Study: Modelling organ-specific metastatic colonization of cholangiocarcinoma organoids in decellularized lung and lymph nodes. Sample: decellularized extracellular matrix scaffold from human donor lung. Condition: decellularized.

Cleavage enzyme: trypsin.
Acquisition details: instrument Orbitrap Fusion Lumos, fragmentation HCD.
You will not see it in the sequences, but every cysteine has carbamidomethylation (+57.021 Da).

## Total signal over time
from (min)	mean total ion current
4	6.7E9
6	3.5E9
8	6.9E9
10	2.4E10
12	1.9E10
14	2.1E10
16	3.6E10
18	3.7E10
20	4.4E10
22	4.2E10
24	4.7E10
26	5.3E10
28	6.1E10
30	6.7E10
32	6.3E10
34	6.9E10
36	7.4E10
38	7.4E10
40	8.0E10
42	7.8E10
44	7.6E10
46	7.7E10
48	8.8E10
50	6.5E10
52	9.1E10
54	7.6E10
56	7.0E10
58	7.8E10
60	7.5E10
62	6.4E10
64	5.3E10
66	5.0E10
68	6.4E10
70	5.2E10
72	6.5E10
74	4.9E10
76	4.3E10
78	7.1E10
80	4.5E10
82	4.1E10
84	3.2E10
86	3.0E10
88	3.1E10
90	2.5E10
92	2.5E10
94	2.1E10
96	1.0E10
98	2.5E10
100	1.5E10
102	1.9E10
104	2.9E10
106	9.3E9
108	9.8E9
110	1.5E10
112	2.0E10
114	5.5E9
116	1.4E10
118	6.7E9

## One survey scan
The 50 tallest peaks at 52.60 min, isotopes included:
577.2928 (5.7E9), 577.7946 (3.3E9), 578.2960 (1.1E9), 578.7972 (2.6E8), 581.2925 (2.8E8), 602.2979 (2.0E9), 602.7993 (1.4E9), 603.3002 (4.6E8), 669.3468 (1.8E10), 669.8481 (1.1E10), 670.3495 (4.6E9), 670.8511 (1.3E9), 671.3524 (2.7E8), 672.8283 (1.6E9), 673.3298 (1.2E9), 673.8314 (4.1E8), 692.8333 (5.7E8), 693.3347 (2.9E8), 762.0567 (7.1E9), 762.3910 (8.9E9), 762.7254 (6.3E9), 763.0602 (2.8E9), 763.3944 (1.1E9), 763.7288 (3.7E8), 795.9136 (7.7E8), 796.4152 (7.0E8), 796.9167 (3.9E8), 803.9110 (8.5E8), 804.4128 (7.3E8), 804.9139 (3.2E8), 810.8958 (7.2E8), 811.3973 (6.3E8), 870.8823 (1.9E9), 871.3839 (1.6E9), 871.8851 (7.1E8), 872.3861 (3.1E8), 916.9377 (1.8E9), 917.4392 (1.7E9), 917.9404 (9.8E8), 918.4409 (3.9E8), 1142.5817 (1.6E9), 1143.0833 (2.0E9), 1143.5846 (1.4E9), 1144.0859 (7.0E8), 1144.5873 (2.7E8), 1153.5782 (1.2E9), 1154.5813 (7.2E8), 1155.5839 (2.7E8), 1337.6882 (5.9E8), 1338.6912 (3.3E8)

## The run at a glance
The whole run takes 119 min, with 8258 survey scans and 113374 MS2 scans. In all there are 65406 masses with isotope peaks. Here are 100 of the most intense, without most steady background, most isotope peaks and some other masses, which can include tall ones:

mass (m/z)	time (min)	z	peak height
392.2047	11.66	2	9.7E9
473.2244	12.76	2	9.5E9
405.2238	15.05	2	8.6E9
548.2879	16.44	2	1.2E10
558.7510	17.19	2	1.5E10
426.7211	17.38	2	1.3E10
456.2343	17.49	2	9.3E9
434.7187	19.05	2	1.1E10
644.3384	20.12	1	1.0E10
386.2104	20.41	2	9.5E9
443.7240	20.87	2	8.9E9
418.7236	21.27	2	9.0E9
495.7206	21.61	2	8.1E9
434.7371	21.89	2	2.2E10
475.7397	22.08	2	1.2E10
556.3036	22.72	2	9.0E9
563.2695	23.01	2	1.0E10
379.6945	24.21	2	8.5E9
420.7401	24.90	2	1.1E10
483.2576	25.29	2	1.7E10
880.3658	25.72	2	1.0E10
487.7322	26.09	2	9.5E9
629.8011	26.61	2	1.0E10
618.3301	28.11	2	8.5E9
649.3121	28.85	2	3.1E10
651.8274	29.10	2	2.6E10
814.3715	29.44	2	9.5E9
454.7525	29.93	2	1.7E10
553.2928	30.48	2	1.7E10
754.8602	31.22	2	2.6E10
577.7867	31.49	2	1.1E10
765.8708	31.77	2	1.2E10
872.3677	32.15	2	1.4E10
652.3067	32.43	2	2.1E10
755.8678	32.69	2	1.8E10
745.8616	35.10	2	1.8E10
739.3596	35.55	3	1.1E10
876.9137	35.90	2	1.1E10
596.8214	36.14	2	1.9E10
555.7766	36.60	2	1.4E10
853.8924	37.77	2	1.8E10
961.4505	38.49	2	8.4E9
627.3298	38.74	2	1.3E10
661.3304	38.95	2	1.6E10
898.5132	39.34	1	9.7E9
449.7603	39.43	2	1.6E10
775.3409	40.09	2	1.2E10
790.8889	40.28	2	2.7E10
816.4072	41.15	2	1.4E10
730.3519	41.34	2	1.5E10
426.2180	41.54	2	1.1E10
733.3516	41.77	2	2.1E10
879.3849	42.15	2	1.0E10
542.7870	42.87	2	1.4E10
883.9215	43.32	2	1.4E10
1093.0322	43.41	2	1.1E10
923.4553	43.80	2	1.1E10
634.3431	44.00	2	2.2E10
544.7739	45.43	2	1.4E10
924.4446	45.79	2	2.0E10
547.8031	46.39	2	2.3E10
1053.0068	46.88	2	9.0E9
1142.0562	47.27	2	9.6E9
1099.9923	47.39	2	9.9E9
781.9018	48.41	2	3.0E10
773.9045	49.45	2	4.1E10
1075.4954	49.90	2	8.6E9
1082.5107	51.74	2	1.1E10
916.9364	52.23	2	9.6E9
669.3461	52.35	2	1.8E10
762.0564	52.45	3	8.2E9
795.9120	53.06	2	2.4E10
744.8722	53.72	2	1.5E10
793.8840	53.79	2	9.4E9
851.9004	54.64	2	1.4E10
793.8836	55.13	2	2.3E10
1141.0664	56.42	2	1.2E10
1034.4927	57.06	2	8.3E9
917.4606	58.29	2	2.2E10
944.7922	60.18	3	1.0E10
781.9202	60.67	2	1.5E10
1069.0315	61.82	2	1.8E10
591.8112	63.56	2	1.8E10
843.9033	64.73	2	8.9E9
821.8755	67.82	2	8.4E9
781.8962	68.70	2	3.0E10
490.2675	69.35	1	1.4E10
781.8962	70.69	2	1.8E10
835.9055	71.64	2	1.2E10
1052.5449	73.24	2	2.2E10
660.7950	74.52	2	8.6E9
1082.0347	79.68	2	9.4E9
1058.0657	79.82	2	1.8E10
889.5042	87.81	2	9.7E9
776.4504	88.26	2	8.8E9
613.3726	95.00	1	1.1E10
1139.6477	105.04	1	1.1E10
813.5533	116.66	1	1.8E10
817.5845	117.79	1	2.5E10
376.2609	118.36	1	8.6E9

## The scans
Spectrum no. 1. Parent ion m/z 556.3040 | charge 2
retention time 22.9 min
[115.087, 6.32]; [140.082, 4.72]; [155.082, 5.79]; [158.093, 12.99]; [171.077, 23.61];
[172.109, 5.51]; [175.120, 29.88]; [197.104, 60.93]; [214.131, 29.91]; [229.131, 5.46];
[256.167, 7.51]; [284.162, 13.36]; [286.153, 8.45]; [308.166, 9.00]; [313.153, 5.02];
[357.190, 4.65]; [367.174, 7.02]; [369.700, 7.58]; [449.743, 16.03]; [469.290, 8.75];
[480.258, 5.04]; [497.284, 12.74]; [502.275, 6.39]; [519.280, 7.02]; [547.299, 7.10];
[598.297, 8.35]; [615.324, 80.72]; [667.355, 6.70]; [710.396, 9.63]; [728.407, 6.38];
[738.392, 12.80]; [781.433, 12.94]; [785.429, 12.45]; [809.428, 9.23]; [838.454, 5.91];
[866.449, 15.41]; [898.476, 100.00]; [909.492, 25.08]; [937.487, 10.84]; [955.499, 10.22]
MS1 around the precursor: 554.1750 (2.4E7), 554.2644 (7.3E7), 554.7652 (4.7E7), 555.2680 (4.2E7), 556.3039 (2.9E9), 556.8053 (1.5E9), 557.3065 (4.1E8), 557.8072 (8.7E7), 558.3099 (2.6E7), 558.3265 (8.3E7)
Peak labels: y1 +R (175.120), y6 (502.275), y7 +P(ox) (615.324), y7++ (308.166), y8 +L (728.407), y9 +G (785.429), y10 +P(ox) (898.476), y10++ (449.743), b2 +GR (214.131), b5 +P(ox)GL (497.284), b7 +P(ox)G (667.355), b8 +A (738.392), b8++ (369.700), b9 +A (809.428), b10 +G (866.449), b11 +A (937.487), y1-NH3 (158.093), y2-NH3 (229.131), y3-NH3 (286.153), y4-NH3 (357.190), y7-NH3 (598.297), y11-NH3++ (519.280), b2-NH3 (197.104), b4-NH3 (367.174), b5-NH3 (480.258), a5 (469.290), a8 (710.396), a9 (781.433), a10 (838.454), a11 (909.492), precursor-H2O++ (547.299), P(ox)G internal (171.077), P(ox)GL internal (284.162), P(ox)GAA internal (313.153)
Likeliest peptide: GRP(ox)GLP(ox)GAAGAR [probable, 90%]
From: Collagen alpha-1(III) chain (COL3A1, P02461)

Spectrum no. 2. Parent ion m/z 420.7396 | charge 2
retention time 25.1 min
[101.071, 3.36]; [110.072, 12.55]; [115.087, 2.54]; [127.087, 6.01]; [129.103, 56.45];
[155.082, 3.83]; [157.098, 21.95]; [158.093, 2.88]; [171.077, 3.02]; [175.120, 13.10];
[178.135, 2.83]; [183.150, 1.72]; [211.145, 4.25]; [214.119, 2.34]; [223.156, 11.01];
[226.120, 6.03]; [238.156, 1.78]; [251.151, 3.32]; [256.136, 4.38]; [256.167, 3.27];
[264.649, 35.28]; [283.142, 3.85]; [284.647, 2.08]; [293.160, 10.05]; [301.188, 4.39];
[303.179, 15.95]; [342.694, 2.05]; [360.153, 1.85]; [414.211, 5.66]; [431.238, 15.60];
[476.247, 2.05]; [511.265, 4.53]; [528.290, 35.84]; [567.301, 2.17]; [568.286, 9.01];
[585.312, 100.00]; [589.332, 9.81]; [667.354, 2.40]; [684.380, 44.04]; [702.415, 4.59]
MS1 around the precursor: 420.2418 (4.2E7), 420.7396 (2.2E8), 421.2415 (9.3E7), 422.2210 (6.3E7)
Peak labels: y1 +R (175.120), y3 +GA (303.179), y4 +Q (431.238), y5 +P (528.290), y5++ (264.649), y6 +G (585.312), y6++ (293.160), y7 +V (684.380), y7++ (342.694), b2 +GV (157.098), b3 +V (256.167), y1-NH3 (158.093), y4-NH3 (414.211), y5-NH3 (511.265), y5-NH3++ (256.136), y6-NH3 (568.286), y6-NH3++ (284.647), y7-NH3 (667.354), b3-H2O (238.156), a2 (129.103), GP-CO internal (127.087), GP internal (155.082), PQ internal (226.120), GPQ internal (283.142), imm Q (101.071)
Likeliest peptide: GVVGPQGAR [secure, 99%]
From: Collagen alpha-2(I) chain (COL1A2, P08123)

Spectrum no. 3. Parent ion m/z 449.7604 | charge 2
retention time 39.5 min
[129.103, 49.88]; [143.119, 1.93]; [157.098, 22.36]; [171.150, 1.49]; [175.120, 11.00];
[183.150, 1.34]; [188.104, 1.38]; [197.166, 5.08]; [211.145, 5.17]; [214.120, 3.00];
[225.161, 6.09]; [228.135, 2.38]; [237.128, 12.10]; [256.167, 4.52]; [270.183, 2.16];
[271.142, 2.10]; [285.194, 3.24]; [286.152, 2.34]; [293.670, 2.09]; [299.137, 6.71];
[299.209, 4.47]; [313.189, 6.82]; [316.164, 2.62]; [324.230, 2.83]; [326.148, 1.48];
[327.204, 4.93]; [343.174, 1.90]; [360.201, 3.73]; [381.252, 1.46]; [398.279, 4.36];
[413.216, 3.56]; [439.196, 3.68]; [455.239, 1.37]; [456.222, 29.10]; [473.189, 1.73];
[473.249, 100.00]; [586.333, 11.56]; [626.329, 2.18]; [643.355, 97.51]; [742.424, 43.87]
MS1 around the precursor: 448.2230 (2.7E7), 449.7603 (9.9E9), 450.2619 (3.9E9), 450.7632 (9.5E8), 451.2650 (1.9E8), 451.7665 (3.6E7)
Peak labels: y1 +R (175.120), y3 +GQ (360.201), y4 +P(ox) (473.249), y4++ (237.128), y5 +L (586.333), y5++ (293.670), y6 +G (643.355), y7 +V (742.424), b2 +GV (157.098), b3 +V (256.167), b4 +G (313.189), y2-NH3 (286.152), y3-NH3 (343.174), y4-H2O (455.239), y4-NH3 (456.222), y6-NH3 (626.329), a2 (129.103), a4 (285.194), VGL internal (270.183), P(ox)GQ internal (299.137)
Likeliest peptide: GVVGLP(ox)GQR [probable, 90%]
From: Collagen alpha-1(I) chain (COL1A1, P02452)

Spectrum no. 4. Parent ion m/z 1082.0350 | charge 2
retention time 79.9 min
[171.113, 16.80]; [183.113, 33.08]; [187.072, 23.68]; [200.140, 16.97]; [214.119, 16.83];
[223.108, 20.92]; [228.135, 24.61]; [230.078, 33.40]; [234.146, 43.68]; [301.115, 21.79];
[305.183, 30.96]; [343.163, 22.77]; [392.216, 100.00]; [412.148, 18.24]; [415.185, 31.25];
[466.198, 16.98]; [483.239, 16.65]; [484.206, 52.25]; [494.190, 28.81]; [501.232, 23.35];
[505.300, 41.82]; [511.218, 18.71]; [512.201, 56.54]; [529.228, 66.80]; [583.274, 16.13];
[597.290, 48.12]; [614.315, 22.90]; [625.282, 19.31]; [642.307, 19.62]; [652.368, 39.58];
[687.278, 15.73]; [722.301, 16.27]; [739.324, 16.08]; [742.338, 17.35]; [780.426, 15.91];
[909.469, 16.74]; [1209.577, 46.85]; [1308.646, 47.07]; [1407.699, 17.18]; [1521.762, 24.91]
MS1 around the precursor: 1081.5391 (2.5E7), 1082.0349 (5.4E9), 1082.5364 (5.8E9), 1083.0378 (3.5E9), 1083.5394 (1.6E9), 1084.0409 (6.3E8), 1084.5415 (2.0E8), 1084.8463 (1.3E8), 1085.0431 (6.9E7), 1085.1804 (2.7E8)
Peak labels: y2 +SK (234.146), y3 +A (305.183), y4 +S (392.216), y5 +I (505.300), y6 +F (652.368), y7 +Q (780.426), y8 +E (909.469), y11 +EGN (1209.577), y12 +V (1308.646), y14 +NV (1521.762), b2 +LG (171.113), b4 +ED (415.185), b5 +N (529.228), b6 +I (642.307), b5-H2O (511.218), b5-NH3 (512.201), b6-NH3 (625.282), b7-NH3 (739.324), a5 (501.232), a6 (614.315), GE internal (187.072), NI-CO internal (200.140), NV internal (214.119), NI internal (228.135), DN internal (230.078), EGN internal (301.115), DNI internal (343.163)
Likeliest peptide: LGEDNINVVEGNEQFISASK [secure, 99%]
From: Serine protease 1 (PRSS1, P00760, Bos taurus), a common contaminant

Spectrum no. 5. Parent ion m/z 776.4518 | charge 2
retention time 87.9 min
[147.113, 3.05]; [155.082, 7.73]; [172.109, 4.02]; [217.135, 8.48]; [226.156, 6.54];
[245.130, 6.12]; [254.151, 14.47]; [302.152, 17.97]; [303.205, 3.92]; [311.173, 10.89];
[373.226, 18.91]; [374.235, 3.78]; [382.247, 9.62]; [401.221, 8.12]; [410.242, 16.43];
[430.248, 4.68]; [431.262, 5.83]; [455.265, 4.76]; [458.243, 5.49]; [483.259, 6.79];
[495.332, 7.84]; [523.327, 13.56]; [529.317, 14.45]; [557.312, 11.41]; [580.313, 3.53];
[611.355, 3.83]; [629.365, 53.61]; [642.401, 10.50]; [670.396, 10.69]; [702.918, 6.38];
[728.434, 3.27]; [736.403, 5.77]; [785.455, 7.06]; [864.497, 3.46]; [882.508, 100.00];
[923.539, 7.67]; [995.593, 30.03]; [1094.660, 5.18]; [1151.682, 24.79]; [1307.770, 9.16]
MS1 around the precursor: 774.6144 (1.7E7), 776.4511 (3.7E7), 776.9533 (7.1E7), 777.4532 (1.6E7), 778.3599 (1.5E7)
Peak labels: y1 +K (147.113), y3 +GV (303.205), y5 +GA (431.262), y7 +PT (629.365), y8 +V (728.434), y9 +G (785.455), y10 +P (882.508), y11 +L (995.593), y12 +V (1094.660), y13 +G (1151.682), y15 +GV (1307.770), y16++ +P (702.918), b2 +FP (245.130), b3 +G (302.152), b4 +V (401.221), b5 +G (458.243), b6 +V (557.312), b7 +L (670.396), b10 +PGV (923.539), y7-H2O (611.355), y10-H2O (864.497), a2 (217.135), a4 (373.226), a5 (430.248), a6 (529.317), a7 (642.401), PG internal (155.082), PGV internal (254.151), PGVG internal (311.173), PGVGV internal (410.242), PTGAGV internal (483.259), PGVGVL internal (523.327)
Likeliest peptide: FPGVGVLPGVPTGAGVK [secure, 99%]
From: Elastin (ELN, P15502)

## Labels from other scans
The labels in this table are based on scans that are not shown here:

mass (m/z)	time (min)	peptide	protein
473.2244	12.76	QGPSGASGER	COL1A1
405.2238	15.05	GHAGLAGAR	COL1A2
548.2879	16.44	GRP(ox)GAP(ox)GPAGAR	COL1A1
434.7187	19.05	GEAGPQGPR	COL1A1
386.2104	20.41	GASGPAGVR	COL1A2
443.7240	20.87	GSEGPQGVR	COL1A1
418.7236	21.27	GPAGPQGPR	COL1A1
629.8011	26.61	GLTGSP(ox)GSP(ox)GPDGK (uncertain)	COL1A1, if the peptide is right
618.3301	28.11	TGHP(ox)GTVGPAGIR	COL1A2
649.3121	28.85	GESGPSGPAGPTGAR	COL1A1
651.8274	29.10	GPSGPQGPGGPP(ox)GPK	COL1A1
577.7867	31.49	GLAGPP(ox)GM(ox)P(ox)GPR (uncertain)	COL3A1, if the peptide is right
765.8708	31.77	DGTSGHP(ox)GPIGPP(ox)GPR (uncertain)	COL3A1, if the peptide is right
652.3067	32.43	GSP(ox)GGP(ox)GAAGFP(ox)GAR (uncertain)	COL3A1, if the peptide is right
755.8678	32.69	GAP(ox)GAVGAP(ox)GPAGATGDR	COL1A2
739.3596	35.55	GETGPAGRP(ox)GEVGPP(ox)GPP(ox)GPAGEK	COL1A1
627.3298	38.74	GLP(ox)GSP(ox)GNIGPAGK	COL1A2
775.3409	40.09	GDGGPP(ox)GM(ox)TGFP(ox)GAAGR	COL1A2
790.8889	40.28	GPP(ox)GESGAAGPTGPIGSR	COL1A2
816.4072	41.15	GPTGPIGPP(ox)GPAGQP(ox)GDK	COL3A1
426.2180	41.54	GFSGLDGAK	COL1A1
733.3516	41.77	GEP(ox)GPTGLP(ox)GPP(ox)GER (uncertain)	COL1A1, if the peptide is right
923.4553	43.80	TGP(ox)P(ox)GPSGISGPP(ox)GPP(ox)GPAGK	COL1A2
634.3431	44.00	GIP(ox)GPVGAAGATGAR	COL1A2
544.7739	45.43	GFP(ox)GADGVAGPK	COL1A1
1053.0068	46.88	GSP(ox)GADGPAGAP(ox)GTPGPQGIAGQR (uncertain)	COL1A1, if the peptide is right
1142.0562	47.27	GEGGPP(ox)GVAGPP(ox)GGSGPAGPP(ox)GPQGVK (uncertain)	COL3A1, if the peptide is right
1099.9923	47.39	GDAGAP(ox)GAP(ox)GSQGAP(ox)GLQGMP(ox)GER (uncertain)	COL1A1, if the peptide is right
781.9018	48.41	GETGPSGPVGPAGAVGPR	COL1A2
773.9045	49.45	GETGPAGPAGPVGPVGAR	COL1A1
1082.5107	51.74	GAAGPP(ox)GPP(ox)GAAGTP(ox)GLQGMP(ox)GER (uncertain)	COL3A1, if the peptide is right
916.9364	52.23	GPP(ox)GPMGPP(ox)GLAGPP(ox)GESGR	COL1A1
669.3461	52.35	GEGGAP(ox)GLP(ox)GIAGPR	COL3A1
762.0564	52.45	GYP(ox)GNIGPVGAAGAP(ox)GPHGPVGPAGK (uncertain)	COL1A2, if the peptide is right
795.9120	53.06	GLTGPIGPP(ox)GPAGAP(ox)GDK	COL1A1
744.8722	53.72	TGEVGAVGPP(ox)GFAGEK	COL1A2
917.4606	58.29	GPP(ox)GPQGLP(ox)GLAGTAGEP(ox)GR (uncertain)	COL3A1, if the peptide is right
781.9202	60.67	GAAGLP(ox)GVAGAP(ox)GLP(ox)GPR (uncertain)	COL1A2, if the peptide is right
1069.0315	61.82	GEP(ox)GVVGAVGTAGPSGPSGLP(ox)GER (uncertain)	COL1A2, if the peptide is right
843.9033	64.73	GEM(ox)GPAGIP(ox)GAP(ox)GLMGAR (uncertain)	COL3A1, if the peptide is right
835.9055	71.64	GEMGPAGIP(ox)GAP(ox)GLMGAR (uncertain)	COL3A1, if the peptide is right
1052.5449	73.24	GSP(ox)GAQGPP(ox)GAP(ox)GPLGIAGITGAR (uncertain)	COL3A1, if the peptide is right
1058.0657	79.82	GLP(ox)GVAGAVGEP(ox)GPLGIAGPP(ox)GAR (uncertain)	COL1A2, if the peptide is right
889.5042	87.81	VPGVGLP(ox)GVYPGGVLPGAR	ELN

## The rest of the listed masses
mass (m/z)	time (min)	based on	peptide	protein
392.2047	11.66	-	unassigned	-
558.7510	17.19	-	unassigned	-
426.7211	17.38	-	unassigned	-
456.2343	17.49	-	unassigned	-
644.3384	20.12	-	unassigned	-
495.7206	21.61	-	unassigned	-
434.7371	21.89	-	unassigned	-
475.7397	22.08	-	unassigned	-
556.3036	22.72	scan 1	GRP(ox)GLP(ox)GAAGAR	COL3A1
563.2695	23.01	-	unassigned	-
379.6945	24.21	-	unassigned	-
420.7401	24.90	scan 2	GVVGPQGAR	COL1A2
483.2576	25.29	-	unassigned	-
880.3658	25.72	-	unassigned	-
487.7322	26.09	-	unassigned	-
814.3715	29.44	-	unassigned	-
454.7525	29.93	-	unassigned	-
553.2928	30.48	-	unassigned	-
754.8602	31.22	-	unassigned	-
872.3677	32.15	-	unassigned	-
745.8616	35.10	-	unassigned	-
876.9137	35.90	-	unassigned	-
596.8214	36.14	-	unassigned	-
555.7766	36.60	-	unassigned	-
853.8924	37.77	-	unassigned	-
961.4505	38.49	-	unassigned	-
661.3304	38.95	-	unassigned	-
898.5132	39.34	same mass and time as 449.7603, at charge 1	GVVGLP(ox)GQR	COL1A1
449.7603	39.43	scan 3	GVVGLP(ox)GQR	COL1A1
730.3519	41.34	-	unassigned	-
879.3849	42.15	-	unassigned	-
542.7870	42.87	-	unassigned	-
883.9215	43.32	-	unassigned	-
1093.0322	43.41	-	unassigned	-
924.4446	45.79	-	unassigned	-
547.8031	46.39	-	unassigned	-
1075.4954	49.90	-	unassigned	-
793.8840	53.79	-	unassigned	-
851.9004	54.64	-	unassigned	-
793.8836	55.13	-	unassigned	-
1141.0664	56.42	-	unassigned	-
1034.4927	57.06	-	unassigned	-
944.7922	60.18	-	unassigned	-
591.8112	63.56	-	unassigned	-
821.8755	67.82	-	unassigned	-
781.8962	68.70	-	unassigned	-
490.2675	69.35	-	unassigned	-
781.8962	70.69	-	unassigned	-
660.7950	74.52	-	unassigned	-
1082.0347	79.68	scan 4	LGEDNINVVEGNEQFISASK	PRSS1 of Bos taurus, a contaminant
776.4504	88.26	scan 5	FPGVGVLPGVPTGAGVK	ELN
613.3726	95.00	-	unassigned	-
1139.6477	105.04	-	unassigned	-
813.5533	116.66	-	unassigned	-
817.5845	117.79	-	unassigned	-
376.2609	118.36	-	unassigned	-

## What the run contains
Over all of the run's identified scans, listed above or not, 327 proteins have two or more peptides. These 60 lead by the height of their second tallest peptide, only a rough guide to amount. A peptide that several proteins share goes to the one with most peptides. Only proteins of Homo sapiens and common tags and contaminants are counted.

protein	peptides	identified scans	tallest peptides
Collagen alpha-1(I) chain (COL1A1, P02452)	91	438	4.1E10 3.1E10 2.6E10
Collagen alpha-2(I) chain (COL1A2, P08123)	71	325	3.3E10 3.0E10 2.7E10
Collagen alpha-1(III) chain (COL3A1, P02461)	50	288	2.2E10 2.2E10 2.2E10
Elastin (ELN, P15502)	103	267	9.7E9 8.8E9 7.5E9
Serine protease 1 (PRSS1, P00760, Bos taurus), a common contaminant	42	238	9.4E9 8.7E9 6.8E9
Metalloproteinase inhibitor 3 (TIMP3, P35625)	33	124	7.9E9 5.1E9 3.1E9
Collagen alpha-1(IV) chain (COL4A1, P02462)	59	148	6.3E9 5.0E9 3.6E9
Serum amyloid P-component (APCS, P02743)	26	54	5.2E9 4.6E9 3.8E9
Collagen alpha-2(IV) chain (COL4A2, P08572)	70	238	6.4E9 4.5E9 3.7E9
Collagen alpha-3(VI) chain (COL6A3, P12111)	203	486	3.4E9 2.9E9 2.5E9
Collagen alpha-1(VI) chain (COL6A1, P12109)	125	357	3.9E9 2.8E9 2.8E9
Collagen alpha-2(VI) chain (COL6A2, P12110)	83	304	2.8E9 2.7E9 2.6E9
Microfibril-associated glycoprotein 4 (MFAP4, P55083)	26	95	3.7E9 2.6E9 6.9E8
Collagen alpha-1(VIII) chain (COL8A1, P27658)	41	88	6.1E9 2.4E9 8.8E8
Basement membrane-specific heparan sulfate proteoglycan core protein (HSPG2, P98160)	259	503	2.3E9 2.0E9 1.9E9
Collagen alpha-2(V) chain (COL5A2, P05997)	31	64	2.7E9 1.8E9 1.6E9
Fibrillin-1 (FBN1, P35555)	142	285	2.5E9 1.7E9 1.4E9
Laminin subunit beta-2 (LAMB2, P55268)	118	284	2.0E9 1.4E9 1.2E9
Protease 1 (P15636, Achromobacter lyticus), a common contaminant	32	55	2.6E9 1.4E9 1.0E9
Laminin subunit alpha-5 (LAMA5, O15230)	179	371	1.3E9 1.1E9 9.1E8
Protein AMBP (AMBP, P02760)	16	133	1.4E9 1.1E9 9.7E7
Vitronectin (VTN, P04004)	35	115	3.7E9 1.1E9 1.0E9
Cathepsin G (CTSG, P08311)	21	50	1.2E9 9.9E8 2.7E8
EMILIN-1 (EMILIN1, Q9Y6C2)	46	78	1.1E9 9.1E8 2.7E8
Laminin subunit gamma-1 (LAMC1, P11047)	79	204	1.4E9 8.7E8 8.6E8
Collagen alpha-1(V) chain (COL5A1, P20908)	23	52	1.8E9 8.4E8 7.7E8
Collagen alpha-4(IV) chain (COL4A4, P53420)	37	81	7.4E8 6.5E8 6.3E8
Antileukoproteinase (SLPI, P03973)	15	29	7.4E8 6.3E8 2.5E8
Albumin (ALB, P02768)	44	91	1.0E9 5.9E8 4.8E8
Clusterin (CLU, P10909)	26	69	1.6E9 5.9E8 5.1E8
Collagen alpha-1(XXI) chain (COL21A1, Q96P44)	10	22	1.5E9 5.2E8 4.0E8
Neutrophil defensin 3 (DEFA3, P59666) (or a close relative)	3	3	3.9E9 5.2E8 9.2E7
Collagen alpha-3(V) chain (COL5A3, P25940)	10	17	9.9E8 4.8E8 3.5E8
Stromal cell-derived factor 1 (CXCL12, P48061)	5	16	7.0E8 3.9E8 2.5E8
Collagen alpha-3(IV) chain (COL4A3, Q01955)	21	37	6.1E8 3.8E8 3.5E8
Keratin, type II cytoskeletal 1 (KRT1, P04264), a common contaminant	26	43	7.5E8 3.7E8 2.8E8
Collagen alpha-6(VI) chain (COL6A6, A6NMZ7)	66	129	5.3E8 3.5E8 2.0E8
Laminin subunit alpha-3 (LAMA3, Q16787)	113	231	4.7E8 3.4E8 3.2E8
Actin, cytoplasmic 2 (ACTG1, P63261) (or a close relative)	26	61	3.9E8 3.4E8 3.0E8
Laminin subunit beta-3 (LAMB3, Q13751)	57	103	3.5E8 3.1E8 2.9E8
Laminin subunit gamma-2 (LAMC2, Q13753)	46	89	3.5E8 3.0E8 2.5E8
Nidogen-1 (NID1, P14543)	36	56	3.0E8 2.9E8 2.4E8
Periostin (POSTN, Q15063)	39	79	7.3E8 2.8E8 2.4E8
Fibrinogen gamma chain (FGG, P02679)	27	51	4.9E8 2.8E8 2.5E8
Dermatopontin (DPT, Q07507)	10	21	3.8E8 2.8E8 2.2E8
Nephronectin (NPNT, Q6UXI9)	21	39	5.4E8 2.7E8 2.3E8
Fibulin-5 (FBLN5, Q9UBX5)	16	27	5.8E8 2.5E8 2.3E8
Fibrinogen beta chain (FGB, P02675)	32	55	2.5E8 2.3E8 1.5E8
EGF-containing fibulin-like extracellular matrix protein 1 (EFEMP1, Q12805)	15	44	2.4E8 2.3E8 1.6E8
Keratin, type I cytoskeletal 10 (KRT10, P13645), a common contaminant	29	43	4.2E8 2.1E8 2.1E8
Albumin (ALB, P02769, Bos taurus), a common contaminant	25	39	3.0E8 2.1E8 1.2E8
Collagen alpha-1(XII) chain (COL12A1, Q99715)	64	80	2.1E8 2.0E8 1.8E8
Complement C3 (C3, P01024)	23	46	4.4E8 2.0E8 1.4E8
Serine protease HTRA1 (HTRA1, Q92743)	12	20	1.9E8 1.8E8 8.1E7
C-X-C motif chemokine 17 (CXCL17, Q6UXB2)	4	7	4.8E8 1.7E8 0
Biglycan (BGN, P21810)	17	43	3.5E8 1.6E8 1.3E8
Carbohydrate sulfotransferase 14 (CHST14, Q8NCH0)	9	23	1.7E8 1.6E8 1.1E8
Fibrinogen alpha chain (FGA, P02671)	21	42	5.8E8 1.5E8 1.1E8
Transforming growth factor-beta-induced protein ig-h3 (TGFBI, Q15582)	24	60	2.6E8 1.4E8 1.3E8
Keratin, type II cytoskeletal 2 epidermal (KRT2, P35908), a common contaminant	17	27	2.3E8 1.4E8 9.9E7